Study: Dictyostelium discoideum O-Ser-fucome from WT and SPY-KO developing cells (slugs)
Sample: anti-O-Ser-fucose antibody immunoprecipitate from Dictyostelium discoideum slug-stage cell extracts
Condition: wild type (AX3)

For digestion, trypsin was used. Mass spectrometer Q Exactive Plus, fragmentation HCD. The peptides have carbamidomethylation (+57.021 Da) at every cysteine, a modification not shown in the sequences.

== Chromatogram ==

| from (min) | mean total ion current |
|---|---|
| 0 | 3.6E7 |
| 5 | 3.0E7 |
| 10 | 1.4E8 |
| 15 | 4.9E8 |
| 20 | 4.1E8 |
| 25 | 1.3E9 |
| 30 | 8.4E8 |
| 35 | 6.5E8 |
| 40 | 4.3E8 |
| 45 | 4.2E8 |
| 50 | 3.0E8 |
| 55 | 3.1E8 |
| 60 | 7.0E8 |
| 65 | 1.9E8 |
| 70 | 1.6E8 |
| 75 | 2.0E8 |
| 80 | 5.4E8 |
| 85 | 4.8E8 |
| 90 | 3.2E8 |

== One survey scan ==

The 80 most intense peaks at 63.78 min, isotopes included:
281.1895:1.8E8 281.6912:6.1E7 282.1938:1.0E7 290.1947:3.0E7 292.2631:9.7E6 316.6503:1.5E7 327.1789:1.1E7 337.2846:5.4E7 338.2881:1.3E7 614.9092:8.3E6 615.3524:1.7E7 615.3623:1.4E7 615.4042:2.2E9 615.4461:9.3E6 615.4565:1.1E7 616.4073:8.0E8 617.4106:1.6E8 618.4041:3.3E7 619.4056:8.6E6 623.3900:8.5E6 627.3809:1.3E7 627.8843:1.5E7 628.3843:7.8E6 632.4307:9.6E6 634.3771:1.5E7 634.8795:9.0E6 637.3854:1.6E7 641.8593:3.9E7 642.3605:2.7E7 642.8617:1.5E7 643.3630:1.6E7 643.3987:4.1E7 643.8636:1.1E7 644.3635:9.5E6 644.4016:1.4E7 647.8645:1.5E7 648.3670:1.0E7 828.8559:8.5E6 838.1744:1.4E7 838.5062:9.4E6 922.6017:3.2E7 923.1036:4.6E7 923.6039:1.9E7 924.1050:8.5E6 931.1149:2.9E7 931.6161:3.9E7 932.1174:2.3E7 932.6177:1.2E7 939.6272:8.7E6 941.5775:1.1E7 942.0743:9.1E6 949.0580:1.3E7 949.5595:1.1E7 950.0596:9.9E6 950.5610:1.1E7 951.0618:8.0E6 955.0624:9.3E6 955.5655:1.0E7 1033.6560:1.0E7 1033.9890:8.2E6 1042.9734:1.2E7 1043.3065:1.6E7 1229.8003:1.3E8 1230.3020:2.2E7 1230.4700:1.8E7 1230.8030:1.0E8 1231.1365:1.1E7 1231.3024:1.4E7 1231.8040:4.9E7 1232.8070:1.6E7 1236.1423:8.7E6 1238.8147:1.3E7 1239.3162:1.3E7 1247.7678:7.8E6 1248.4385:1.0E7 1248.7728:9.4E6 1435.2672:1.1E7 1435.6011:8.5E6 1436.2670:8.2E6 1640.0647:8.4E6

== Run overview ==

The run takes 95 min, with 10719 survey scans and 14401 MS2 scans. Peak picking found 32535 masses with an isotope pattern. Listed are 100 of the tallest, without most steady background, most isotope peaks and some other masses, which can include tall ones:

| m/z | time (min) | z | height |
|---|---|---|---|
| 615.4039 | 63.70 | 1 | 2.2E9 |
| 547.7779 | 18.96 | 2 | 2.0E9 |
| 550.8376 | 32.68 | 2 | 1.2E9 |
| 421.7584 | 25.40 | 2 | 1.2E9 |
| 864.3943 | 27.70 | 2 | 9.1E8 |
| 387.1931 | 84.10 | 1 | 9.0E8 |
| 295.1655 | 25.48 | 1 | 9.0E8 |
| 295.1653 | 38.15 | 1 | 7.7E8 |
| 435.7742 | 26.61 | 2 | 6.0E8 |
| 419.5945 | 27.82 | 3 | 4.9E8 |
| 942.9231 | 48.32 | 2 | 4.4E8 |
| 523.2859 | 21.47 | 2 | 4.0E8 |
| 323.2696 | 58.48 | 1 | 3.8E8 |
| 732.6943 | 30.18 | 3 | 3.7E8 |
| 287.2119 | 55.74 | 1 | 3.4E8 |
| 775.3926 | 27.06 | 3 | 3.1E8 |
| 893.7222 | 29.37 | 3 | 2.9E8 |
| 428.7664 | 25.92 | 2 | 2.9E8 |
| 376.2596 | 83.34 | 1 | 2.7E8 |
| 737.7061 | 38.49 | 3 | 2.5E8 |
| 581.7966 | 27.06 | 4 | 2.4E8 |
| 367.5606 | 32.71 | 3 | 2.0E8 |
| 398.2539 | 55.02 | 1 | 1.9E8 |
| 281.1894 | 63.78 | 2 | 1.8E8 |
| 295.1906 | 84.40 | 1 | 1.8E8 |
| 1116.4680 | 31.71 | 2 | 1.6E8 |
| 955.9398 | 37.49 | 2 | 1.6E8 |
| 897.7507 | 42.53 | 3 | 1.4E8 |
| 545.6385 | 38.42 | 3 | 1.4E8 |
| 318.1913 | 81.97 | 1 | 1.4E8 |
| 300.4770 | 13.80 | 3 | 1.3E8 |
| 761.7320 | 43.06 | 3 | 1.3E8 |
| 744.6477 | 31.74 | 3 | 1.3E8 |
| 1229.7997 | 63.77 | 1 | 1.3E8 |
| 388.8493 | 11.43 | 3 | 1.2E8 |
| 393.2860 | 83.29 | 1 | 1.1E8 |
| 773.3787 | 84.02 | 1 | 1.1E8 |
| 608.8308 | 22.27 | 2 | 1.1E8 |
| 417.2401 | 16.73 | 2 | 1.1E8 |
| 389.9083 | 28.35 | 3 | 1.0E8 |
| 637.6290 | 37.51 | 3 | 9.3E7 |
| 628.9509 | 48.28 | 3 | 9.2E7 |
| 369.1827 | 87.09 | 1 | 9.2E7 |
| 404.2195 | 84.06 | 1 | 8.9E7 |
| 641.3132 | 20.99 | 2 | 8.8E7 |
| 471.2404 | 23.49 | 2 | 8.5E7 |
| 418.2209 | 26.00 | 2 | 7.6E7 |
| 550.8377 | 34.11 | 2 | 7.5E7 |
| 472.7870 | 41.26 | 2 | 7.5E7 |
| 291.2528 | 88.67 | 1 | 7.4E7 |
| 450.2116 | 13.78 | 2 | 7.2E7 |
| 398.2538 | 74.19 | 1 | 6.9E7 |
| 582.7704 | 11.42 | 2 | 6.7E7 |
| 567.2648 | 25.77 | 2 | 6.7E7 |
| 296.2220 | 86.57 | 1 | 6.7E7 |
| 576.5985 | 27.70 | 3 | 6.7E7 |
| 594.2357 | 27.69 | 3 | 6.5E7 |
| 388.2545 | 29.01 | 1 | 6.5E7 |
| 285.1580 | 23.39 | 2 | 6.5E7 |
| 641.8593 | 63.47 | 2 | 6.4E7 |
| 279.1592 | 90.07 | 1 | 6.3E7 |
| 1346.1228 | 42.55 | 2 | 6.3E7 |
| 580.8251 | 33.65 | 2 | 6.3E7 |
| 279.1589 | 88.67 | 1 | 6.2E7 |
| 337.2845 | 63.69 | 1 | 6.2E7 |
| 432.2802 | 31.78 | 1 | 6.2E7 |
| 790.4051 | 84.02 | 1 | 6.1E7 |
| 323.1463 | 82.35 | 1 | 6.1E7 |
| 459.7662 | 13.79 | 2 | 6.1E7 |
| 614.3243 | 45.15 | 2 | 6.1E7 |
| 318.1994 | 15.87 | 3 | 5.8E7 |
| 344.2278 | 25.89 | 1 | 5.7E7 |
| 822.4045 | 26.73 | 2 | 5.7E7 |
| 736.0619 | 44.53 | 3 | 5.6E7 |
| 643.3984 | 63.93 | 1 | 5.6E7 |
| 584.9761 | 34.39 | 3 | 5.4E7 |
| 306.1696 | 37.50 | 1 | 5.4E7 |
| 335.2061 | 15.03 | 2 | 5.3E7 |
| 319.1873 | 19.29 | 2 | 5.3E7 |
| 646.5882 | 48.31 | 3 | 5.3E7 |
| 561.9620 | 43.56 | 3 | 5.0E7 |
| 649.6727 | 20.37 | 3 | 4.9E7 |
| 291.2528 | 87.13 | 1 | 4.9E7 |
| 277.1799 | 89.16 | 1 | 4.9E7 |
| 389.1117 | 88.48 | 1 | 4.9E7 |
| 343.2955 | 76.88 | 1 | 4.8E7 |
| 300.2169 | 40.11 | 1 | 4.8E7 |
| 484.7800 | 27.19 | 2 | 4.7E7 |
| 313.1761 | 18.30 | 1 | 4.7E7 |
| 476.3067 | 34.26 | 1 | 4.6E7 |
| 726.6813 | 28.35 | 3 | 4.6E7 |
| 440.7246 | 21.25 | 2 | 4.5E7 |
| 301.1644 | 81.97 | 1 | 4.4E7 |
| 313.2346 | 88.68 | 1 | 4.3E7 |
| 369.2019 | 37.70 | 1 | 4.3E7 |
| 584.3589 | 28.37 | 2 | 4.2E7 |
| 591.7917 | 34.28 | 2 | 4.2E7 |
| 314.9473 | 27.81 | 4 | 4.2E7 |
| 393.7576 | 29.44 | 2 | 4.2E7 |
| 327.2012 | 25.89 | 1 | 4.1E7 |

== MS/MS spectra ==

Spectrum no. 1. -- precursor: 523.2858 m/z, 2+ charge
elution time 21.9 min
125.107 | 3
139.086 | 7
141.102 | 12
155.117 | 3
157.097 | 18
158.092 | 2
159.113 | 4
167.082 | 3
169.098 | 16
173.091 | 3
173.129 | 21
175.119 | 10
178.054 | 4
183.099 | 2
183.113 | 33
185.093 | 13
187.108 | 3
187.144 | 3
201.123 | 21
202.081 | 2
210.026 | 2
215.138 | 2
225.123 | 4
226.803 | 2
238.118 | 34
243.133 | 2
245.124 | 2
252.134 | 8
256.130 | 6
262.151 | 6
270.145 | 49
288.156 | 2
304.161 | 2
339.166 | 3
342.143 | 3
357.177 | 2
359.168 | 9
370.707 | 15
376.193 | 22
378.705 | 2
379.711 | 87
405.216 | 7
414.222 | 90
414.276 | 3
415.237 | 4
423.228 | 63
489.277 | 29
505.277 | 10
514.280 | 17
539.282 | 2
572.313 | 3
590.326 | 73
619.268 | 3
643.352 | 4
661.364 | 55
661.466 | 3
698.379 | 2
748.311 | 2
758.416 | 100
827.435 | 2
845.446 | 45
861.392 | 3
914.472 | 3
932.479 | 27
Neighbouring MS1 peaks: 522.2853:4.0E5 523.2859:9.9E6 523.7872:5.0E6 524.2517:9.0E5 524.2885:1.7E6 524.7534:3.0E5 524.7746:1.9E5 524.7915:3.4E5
Peptide: LSSPATLNSR (almost certain, 99%)
Marked peaks: 758.416 is y7 | 414.222 is y8-H2O++ | 379.711 is y7++ | 590.326 is y5 | 423.228 is y8++ | 661.364 is y6 | 270.145 is b3-H2O | 845.446 is y8 | 238.118 is internal SPA-H2O | 183.113 is b2-H2O | 489.277 is y4 | 932.479 is y9 | 376.193 is y3 | 201.123 is b2 | 173.129 is a2 | 157.097 is internal SP-CO | 514.280 is precursor-H2O++ | 169.098 is internal PA | 370.707 is y7-H2O++ | 185.093 is internal SP | 141.102 is internal PA-CO | 175.119 is y1 | 359.168 is y3-NH3 | 262.151 is y2 | 256.130 is internal SPA | 643.352 is y6-H2O | 914.472 is y9-H2O | 572.313 is y5-H2O | 167.082 is internal SP-H2O | 187.144 is internal TL-CO | 173.091 is internal AT | 245.124 is y2-NH3 | 158.092 is y1-NH3 | 288.156 is b3 | 827.435 is y8-H2O | 215.138 is internal TL | 202.081 is internal NS | 539.282 is b6-H2O | 357.177 is internal SPAT

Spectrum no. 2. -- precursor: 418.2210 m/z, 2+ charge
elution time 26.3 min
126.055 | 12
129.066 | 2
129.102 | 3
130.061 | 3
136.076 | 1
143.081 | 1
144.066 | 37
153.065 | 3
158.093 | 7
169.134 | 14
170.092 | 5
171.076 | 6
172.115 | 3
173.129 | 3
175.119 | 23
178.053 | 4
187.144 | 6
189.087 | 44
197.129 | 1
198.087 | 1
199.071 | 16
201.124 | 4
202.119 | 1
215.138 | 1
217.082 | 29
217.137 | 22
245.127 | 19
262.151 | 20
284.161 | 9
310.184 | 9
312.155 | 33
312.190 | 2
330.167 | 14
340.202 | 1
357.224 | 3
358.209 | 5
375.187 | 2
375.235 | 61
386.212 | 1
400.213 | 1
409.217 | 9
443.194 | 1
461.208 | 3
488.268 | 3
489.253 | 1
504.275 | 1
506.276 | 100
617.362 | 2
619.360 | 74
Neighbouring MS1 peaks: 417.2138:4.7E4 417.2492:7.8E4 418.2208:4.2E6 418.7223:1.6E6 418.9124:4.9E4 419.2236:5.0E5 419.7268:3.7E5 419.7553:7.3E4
Peptide: DTLMISR (almost certain, 99%)
Marked peaks: 506.276 is y4 | 619.360 is y5 | 375.235 is y3 | 189.087 is a2 | 312.155 is b3-H2O | 217.082 is b2 | 175.119 is y1 | 262.151 is y2 | 245.127 is y2-NH3 | 199.071 is b2-H2O | 330.167 is b3 | 409.217 is precursor-H2O++ | 310.184 is y5++ | 158.093 is y1-NH3 | 187.144 is internal TL-CO | 358.209 is y3-NH3 | 201.124 is internal IS | 488.268 is y4-H2O | 357.224 is y3-H2O | 461.208 is b4 | 173.129 is internal IS-CO | 489.253 is y4-NH3 | 443.194 is b4-H2O | 215.138 is internal TL | 197.129 is internal TL-H2O

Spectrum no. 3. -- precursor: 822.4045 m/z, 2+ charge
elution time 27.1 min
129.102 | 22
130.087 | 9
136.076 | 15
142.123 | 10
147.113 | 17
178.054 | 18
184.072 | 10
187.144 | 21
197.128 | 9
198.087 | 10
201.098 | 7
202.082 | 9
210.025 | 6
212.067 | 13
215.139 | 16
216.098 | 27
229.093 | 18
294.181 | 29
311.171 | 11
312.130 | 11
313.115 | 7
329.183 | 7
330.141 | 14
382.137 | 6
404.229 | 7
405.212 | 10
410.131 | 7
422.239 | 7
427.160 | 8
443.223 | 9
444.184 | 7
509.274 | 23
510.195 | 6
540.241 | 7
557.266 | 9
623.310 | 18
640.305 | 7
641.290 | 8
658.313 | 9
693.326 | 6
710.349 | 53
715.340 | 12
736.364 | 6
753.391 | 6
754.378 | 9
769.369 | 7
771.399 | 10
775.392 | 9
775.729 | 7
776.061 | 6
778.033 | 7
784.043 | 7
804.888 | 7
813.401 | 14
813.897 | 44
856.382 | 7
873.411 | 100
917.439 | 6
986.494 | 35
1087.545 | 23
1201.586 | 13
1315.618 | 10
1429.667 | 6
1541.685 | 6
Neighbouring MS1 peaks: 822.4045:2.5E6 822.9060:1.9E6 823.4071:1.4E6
Peptide: ITNNNTIYSNSQFK (almost certain, 99%)
Marked peaks: 873.411 is y7 | 710.349 is y6 | 813.897 is precursor-NH3++ | 986.494 is y8 | 294.181 is y2 | 216.098 is internal TN | 1087.545 is y9 | 509.274 is y4 | 129.102 is y1-H2O | 187.144 is a2 | 623.310 is y5 | 229.093 is internal NN | 147.113 is y1 | 215.139 is b2 | 136.076 is imm Y | 330.141 is internal TNN | 813.401 is precursor-H2O++ | 1201.586 is y10 | 715.340 is y12++ | 311.171 is b3-H2O | 312.130 is internal TNN-H2O | 184.072 is internal SN-H2O | 405.212 is y3-NH3 | 198.087 is internal TN-H2O | 771.399 is b7 | 1315.618 is y11 | 557.266 is b5 | 202.082 is internal SN | 130.087 is y1-NH3 | 197.128 is b2-H2O | 443.223 is b4 | 658.313 is b6 | 754.378 is b7-NH3 | 641.290 is b6-NH3 | 444.184 is internal TNNN | 856.382 is y7-NH3 | 640.305 is b6-H2O | 422.239 is y3 | 540.241 is b5-NH3 | 201.098 is internal NN-CO | 404.229 is y3-H2O | 329.183 is b3 | 917.439 is b8-NH3 | 753.391 is b7-H2O | 1429.667 is y12 | 693.326 is y6-NH3

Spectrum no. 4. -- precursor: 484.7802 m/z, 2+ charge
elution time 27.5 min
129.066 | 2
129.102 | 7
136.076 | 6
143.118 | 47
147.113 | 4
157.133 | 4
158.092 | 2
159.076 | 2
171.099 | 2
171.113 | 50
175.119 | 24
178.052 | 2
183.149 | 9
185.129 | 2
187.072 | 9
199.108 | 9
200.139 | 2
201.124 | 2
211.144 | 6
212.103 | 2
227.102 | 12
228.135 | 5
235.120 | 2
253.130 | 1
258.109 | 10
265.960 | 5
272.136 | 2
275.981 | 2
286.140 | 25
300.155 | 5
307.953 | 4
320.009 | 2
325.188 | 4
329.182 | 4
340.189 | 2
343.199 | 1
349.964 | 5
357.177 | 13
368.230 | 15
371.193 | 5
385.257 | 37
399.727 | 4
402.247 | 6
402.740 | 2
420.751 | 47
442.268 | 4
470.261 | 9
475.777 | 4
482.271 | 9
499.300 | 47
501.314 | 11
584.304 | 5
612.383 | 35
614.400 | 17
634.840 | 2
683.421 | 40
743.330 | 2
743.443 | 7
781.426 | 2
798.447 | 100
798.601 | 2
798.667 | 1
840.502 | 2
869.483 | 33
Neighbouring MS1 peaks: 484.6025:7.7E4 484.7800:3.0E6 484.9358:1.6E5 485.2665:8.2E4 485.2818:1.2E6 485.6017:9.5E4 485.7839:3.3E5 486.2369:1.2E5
Peptide: VADALNPIR (almost certain, 99%)
Marked peaks: 798.447 is y7 | 171.113 is b2 | 143.118 is a2 | 499.300 is y4 | 683.421 is y6 | 385.257 is y3 | 612.383 is y5 | 869.483 is y8 | 286.140 is b3 | 175.119 is y1 | 368.230 is y3-NH3 | 357.177 is b4 | 258.109 is internal ADA | 183.149 is internal PI-CO | 187.072 is internal AD | 470.261 is b5 | 482.271 is y4-NH3 | 211.144 is internal PI | 371.193 is internal ADAL | 228.135 is internal LN | 300.155 is internal DAL | 584.304 is b6 | 157.133 is internal AL-CO | 475.777 is precursor-H2O++ | 325.188 is internal LNP | 399.727 is y7++ | 329.182 is a4 | 442.268 is a5 | 200.139 is internal LN-CO | 159.076 is internal AD-CO | 212.103 is internal NP | 158.092 is y1-NH3 | 185.129 is internal AL | 781.426 is y7-NH3

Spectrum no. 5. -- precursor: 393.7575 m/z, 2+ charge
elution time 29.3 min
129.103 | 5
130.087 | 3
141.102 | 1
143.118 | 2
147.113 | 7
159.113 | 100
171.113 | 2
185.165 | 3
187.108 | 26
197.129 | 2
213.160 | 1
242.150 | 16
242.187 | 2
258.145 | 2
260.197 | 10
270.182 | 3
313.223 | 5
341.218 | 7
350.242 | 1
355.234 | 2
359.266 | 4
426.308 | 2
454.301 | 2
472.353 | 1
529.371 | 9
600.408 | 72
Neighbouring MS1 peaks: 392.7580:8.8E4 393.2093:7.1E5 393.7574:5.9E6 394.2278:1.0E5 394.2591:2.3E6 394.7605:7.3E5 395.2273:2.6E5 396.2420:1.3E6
Peptide: SVAGLVLK (almost certain, 99%)
Marked peaks: 159.113 is a2 | 600.408 is y6 | 187.108 is b2 | 242.150 is internal AGL | 260.197 is y2 | 529.371 is y5 | 341.218 is internal VAGL | 147.113 is y1 | 129.103 is y1-H2O | 359.266 is y3 | 270.182 is internal GLV | 130.087 is y1-NH3 | 185.165 is internal LV-CO | 171.113 is internal VA | 258.145 is b3 | 242.187 is y2-H2O | 143.118 is internal VA-CO | 472.353 is y4 | 213.160 is internal LV | 350.242 is y7++

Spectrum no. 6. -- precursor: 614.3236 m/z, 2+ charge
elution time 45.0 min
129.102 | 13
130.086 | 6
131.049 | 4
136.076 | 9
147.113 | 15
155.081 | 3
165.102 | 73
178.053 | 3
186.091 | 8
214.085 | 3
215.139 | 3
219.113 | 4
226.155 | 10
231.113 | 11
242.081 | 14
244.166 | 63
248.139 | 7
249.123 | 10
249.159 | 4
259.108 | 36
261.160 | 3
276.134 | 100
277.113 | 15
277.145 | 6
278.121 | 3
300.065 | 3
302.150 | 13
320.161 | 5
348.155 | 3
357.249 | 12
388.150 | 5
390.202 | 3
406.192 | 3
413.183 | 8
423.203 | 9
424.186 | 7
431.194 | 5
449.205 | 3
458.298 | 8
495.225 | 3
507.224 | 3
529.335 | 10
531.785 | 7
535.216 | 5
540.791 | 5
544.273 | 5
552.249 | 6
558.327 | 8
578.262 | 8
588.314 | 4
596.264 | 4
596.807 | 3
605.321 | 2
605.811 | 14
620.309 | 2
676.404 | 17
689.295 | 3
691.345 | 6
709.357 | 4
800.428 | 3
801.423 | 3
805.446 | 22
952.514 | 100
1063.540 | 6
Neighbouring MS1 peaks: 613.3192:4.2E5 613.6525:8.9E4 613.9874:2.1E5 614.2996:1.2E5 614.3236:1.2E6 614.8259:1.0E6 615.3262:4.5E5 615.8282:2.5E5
Peptide: FQFEFATLPK (almost certain, 99%)
Marked peaks: 276.134 is b2 | 952.514 is y8 | 244.166 is y2 | 259.108 is b2-NH3 | 805.446 is y7 | 676.404 is y6 | 147.113 is y1 | 605.811 is precursor-NH3++ | 302.150 is internal FAT-H2O | 129.102 is y1-H2O | 357.249 is y3 | 226.155 is y2-H2O | 529.335 is y5 | 423.203 is b3 | 458.298 is y4 | 531.785 is y9-H2O++ | 248.139 is a2 | 424.186 is internal FEF | 552.249 is b4 | 130.086 is y1-NH3 | 320.161 is internal FAT | 540.791 is y9++ | 535.216 is b4-NH3 | 219.113 is internal FA | 449.205 is internal EFAT | 215.139 is internal TL | 348.155 is internal EFA | 495.225 is internal FEFA | 605.321 is precursor-H2O++

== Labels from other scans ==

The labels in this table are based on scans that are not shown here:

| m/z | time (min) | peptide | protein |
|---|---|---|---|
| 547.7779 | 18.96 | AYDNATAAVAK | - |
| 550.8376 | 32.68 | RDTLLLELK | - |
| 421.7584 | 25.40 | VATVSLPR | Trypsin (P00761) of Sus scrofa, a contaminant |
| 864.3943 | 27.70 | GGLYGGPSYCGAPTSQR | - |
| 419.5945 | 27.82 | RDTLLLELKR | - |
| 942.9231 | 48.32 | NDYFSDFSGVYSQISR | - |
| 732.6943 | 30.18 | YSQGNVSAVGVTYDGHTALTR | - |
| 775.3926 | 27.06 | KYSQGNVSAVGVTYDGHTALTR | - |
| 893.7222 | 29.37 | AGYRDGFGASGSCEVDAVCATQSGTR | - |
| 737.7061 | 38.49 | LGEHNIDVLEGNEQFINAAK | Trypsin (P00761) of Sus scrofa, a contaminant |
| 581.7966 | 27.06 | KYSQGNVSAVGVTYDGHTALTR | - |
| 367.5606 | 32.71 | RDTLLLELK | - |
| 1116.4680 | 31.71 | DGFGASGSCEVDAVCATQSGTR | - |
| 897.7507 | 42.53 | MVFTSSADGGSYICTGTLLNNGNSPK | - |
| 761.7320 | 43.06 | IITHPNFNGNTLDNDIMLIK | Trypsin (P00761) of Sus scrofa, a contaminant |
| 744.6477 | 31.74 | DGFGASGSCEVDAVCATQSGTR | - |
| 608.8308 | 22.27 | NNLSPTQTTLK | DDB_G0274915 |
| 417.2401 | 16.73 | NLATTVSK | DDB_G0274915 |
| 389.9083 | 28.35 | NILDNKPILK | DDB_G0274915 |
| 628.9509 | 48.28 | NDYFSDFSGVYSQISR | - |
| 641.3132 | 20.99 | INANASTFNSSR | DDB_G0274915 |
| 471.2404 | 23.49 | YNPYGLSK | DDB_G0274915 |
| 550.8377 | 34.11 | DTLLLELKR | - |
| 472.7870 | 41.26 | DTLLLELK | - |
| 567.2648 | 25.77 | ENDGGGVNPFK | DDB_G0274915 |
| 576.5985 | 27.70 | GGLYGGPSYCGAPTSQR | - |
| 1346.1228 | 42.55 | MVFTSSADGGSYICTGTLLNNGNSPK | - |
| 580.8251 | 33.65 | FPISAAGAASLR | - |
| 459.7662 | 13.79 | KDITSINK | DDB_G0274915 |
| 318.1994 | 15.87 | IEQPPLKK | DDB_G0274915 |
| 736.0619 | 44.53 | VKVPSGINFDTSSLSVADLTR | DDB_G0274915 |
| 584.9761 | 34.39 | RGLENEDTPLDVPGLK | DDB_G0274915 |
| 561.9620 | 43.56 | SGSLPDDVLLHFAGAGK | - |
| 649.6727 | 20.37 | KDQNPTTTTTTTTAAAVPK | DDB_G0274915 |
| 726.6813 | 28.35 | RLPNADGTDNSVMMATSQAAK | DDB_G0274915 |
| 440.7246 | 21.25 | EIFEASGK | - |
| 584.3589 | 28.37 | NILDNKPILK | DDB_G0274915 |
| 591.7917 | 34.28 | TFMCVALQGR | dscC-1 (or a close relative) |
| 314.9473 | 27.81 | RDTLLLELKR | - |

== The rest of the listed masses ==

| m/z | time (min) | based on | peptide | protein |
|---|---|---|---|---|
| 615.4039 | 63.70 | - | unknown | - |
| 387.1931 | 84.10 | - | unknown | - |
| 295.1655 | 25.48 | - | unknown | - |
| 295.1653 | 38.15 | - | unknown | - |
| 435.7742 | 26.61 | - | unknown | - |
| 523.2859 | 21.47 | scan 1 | LSSPATLNSR | Trypsin (P00761) of Sus scrofa, a contaminant |
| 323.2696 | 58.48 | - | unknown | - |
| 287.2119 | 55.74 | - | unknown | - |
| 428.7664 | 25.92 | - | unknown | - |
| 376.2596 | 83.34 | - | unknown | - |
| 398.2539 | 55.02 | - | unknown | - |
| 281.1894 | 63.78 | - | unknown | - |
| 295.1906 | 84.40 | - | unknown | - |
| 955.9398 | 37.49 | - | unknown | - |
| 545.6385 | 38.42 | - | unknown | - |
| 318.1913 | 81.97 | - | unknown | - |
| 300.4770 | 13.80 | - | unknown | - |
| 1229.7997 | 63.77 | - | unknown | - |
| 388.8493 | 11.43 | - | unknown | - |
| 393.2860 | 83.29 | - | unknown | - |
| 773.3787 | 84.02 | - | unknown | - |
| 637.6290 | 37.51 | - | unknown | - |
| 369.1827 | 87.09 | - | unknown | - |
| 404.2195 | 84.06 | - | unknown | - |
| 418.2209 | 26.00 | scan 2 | DTLMISR | - |
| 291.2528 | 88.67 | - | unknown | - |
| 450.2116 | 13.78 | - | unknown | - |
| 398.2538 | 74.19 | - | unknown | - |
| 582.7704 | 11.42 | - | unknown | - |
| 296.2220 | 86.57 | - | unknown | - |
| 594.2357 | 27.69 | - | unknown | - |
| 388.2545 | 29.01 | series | likely a PEG-type polymer or detergent, one of a series with steps of C2H4O | - |
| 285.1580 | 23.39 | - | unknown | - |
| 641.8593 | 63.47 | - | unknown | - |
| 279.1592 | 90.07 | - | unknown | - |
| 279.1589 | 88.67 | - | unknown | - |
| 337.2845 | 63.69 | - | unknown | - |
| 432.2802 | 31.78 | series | likely a PEG-type polymer or detergent, one of a series with steps of C2H4O | - |
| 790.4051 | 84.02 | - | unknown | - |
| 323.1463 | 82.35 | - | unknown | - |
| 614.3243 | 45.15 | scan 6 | FQFEFATLPK | dscC-1 (or a close relative) |
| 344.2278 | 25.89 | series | likely a PEG-type polymer or detergent, one of a series with steps of C2H4O | - |
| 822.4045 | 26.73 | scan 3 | ITNNNTIYSNSQFK | DDB_G0274915 |
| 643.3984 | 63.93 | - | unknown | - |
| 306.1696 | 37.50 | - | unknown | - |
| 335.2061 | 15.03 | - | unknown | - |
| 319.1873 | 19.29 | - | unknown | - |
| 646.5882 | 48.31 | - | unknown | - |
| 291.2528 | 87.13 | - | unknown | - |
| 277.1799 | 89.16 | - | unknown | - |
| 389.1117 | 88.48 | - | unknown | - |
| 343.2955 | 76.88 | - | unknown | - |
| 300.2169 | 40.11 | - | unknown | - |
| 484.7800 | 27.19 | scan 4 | VADALNPIR | DDB_G0290685 |
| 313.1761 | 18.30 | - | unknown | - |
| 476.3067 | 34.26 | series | likely a PEG-type polymer or detergent, one of a series with steps of C2H4O | - |
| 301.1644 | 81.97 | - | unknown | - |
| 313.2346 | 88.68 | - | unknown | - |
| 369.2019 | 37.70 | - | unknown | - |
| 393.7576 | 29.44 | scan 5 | SVAGLVLK | tnpo |
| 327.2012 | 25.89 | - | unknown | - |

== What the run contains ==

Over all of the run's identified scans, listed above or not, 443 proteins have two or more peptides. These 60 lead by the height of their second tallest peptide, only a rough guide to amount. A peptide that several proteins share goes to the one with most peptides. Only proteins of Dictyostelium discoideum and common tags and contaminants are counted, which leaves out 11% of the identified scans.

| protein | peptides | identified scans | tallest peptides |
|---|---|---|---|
| Trypsin (P00761, Sus scrofa), a common contaminant | 16 | 48 | 1.2E9 4.0E8 2.5E8 |
| Nuclear pore complex protein DDB_G0274915 (DDB_G0274915, Q555D2) | 65 | 200 | 1.1E8 1.1E8 1.0E8 |
| Discoidin-1 subunit B/C (dscC-1, P02887) | 19 | 43 | 6.1E7 4.2E7 4.0E7 |
| Uncharacterized protein DDB_G0290685 (DDB_G0290685, Q54G14) | 31 | 73 | 4.7E7 3.5E7 2.5E7 |
| Transportin (tnpo, Q55CQ7) | 40 | 69 | 4.2E7 3.4E7 2.4E7 |
| Major actin (act1, P07830) (or a close relative) | 20 | 42 | 2.5E7 2.4E7 2.0E7 |
| Keratin, type II cytoskeletal 1 (KRT1, P04264, Homo sapiens), a common contaminant | 40 | 56 | 2.5E7 2.2E7 2.1E7 |
| Large ribosomal subunit protein uL14 (rpl23, Q54G86) | 11 | 21 | 2.3E7 2.1E7 9.4E6 |
| Heat shock cognate 70 kDa protein 1 (hspB, P36415) | 46 | 110 | 2.7E7 2.0E7 1.9E7 |
| Keratin, type I cytoskeletal 10 (KRT10, P13645, Homo sapiens), a common contaminant | 23 | 40 | 2.4E7 1.9E7 1.7E7 |
| Elongation factor 1-alpha (eef1a1, P0CT31) | 18 | 34 | 4.0E7 1.8E7 1.3E7 |
| Discoidin-1 subunit A (dscA-1, P02886) | 7 | 16 | 2.1E7 1.8E7 9.5E6 |
| Uncharacterized protein (DDB_G0267828, Q55G46) | 20 | 27 | 2.0E7 1.7E7 1.1E7 |
| Calcium-binding protein 4a (cbpD1, Q54RF4) | 14 | 29 | 4.1E7 1.6E7 1.6E7 |
| Nuclear pore protein (nup62, Q86IX4) | 17 | 33 | 2.3E7 1.5E7 1.4E7 |
| Large ribosomal subunit protein uL23 (rpl23a, Q54BQ3) | 11 | 20 | 1.9E7 1.2E7 9.4E6 |
| Small ribosomal subunit protein eS28 (rps28, Q54MZ5) | 4 | 5 | 1.5E7 1.2E7 3.8E6 |
| Luminal-binding protein 2 (bip2, Q8T869) | 40 | 69 | 1.8E7 1.1E7 1.0E7 |
| Keratin, type II cytoskeletal 2 epidermal (KRT2, P35908, Homo sapiens), a common contaminant | 30 | 40 | 1.4E7 1.1E7 9.8E6 |
| Small ribosomal subunit protein uS11 (rps14, Q54EG3) | 7 | 9 | 1.2E7 9.3E6 6.0E6 |
| Small ribosomal subunit protein eS12 (rps12, Q54PX9) | 15 | 20 | 1.1E7 8.9E6 5.2E6 |
| Large ribosomal subunit protein P2 (rplp2, P22683) | 5 | 6 | 1.1E7 8.1E6 5.9E6 |
| RCR-type E3 ubiquitin transferase (DDB_G0284853, Q54P29) | 94 | 109 | 8.8E6 7.7E6 7.7E6 |
| Small ribosomal subunit protein eS1 (rps3a, Q54ZW5) | 7 | 10 | 8.2E6 7.7E6 1.6E6 |
| Myosin, essential light chain (mlcE, P09402) | 7 | 8 | 8.0E6 7.1E6 3.4E6 |
| Ubiquitin-like domain-containing protein (DDB_G0283971, Q54QA5) | 11 | 14 | 7.4E6 7.0E6 4.1E6 |
| Calcium-binding protein A (cbpA, P42529) | 14 | 18 | 1.7E7 6.4E6 3.1E6 |
| Large ribosomal subunit protein eL36 (rpl36, Q55AQ9) | 12 | 16 | 9.2E6 6.2E6 4.7E6 |
| Uncharacterized protein DDB_G0288155 (DDB_G0288155, Q54JC2) | 13 | 19 | 6.4E6 6.0E6 5.5E6 |
| 60S acidic ribosomal protein P1 beta (rplp1B, Q54JK3) | 5 | 5 | 7.5E6 6.0E6 1.7E6 |
| ATP synthase F(1) complex catalytic subunit beta, mitochondrial (atp5f1b, Q55CS9) | 19 | 25 | 6.3E6 5.9E6 4.6E6 |
| Nuclear pore complex protein nup54 (nup54, Q55BX5) | 12 | 18 | 6.9E6 5.9E6 5.1E6 |
| Uncharacterized protein (DDB_G0267804, Q55G58) | 11 | 19 | 7.2E6 5.2E6 3.6E6 |
| Large ribosomal subunit protein eL33 (rpl35a, Q55BN7) | 9 | 13 | 7.0E6 5.2E6 4.8E6 |
| Large ribosomal subunit protein eL29 (rpl29, Q54TW3) | 4 | 5 | 9.0E6 5.2E6 1.3E6 |
| Discoidin-1 subunit D (dscD-1, P02888) | 2 | 5 | 5.9E6 5.1E6 |
| Heat shock 70 kDa protein, mitochondrial (mhsp70, Q8I0H7) | 30 | 33 | 7.3E6 4.9E6 3.8E6 |
| Probable H/ACA ribonucleoprotein complex subunit 1 (gar1, Q54XE6) | 5 | 7 | 5.8E6 4.8E6 1.3E6 |
| Calcium-binding protein C (cbpC, Q54QT7) | 8 | 11 | 5.4E6 4.7E6 2.9E6 |
| Nascent polypeptide-associated complex subunit alpha (nacA, Q54U07) | 6 | 7 | 4.9E6 4.6E6 3.2E6 |
| FNIP repeat-containing protein (DDB_G0283195, Q1ZXF9) | 28 | 30 | 2.8E7 4.4E6 4.0E6 |
| Elongation factor 1-beta (efa1B, Q9GRF8) | 10 | 13 | 1.0E7 4.4E6 3.3E6 |
| Small ribosomal subunit protein uS4 (rps9, P14132) | 10 | 14 | 5.8E6 4.3E6 4.0E6 |
| Calcium-binding EF-hand domain-containing protein (DDB_G0279681, Q1ZXH5) | 5 | 5 | 5.7E6 4.3E6 3.0E6 |
| Small COPII coat GTPase SAR1A (sarA, Q559R0) | 10 | 11 | 4.5E6 4.2E6 2.4E6 |
| Electron transfer flavoprotein subunit beta (etfb, Q54YZ4) | 17 | 18 | 4.6E6 4.1E6 3.1E6 |
| Small ribosomal subunit protein eS24 (rps24, Q75K27) | 6 | 10 | 5.5E6 4.1E6 3.7E6 |
| ATP synthase F(1) complex subunit delta, mitochondrial (atp5f1d, Q55F42) | 6 | 6 | 4.4E6 4.1E6 1.3E6 |
| Mitochondrial substrate carrier family protein ancA (ancA, O97470) | 13 | 13 | 5.7E6 3.9E6 3.1E6 |
| Large ribosomal subunit protein eL38 (rpl38, Q55GJ7) | 3 | 11 | 9.5E6 3.9E6 1.2E6 |
| B box-type domain-containing protein (DDB_G0283255, Q54RD1) | 22 | 30 | 4.2E6 3.7E6 2.9E6 |
| Keratin, type I cytoskeletal 9 (KRT9, P35527, Homo sapiens), a common contaminant | 17 | 31 | 3.7E6 3.6E6 3.5E6 |
| Large ribosomal subunit protein uL29 (rpl35, Q54J23) | 4 | 4 | 3.8E6 3.6E6 1.2E6 |
| Uncharacterized protein (DDB_G0289679, Q54H66) | 3 | 4 | 3.6E6 3.6E6 9.3E5 |
| Polyadenylate-binding protein 1-A (pabpc1A, Q54BM2) | 14 | 15 | 3.7E6 3.5E6 2.8E6 |
| MRH domain-containing protein (DDB_G0275195, Q553Z2) | 10 | 11 | 5.7E6 3.5E6 3.5E6 |
| Protein psiM (psiM, Q54P69) | 10 | 10 | 4.3E6 3.5E6 3.3E6 |
| Calmodulin (calA, P02599) | 6 | 10 | 4.3E6 3.5E6 1.7E6 |
| Large ribosomal subunit protein uL4 (rpl4, Q54Z69) | 14 | 17 | 3.4E6 3.3E6 1.8E6 |
| Mitochondrial-processing peptidase subunit alpha-2 (mppA2, Q54F93) | 15 | 16 | 3.4E6 3.2E6 2.8E6 |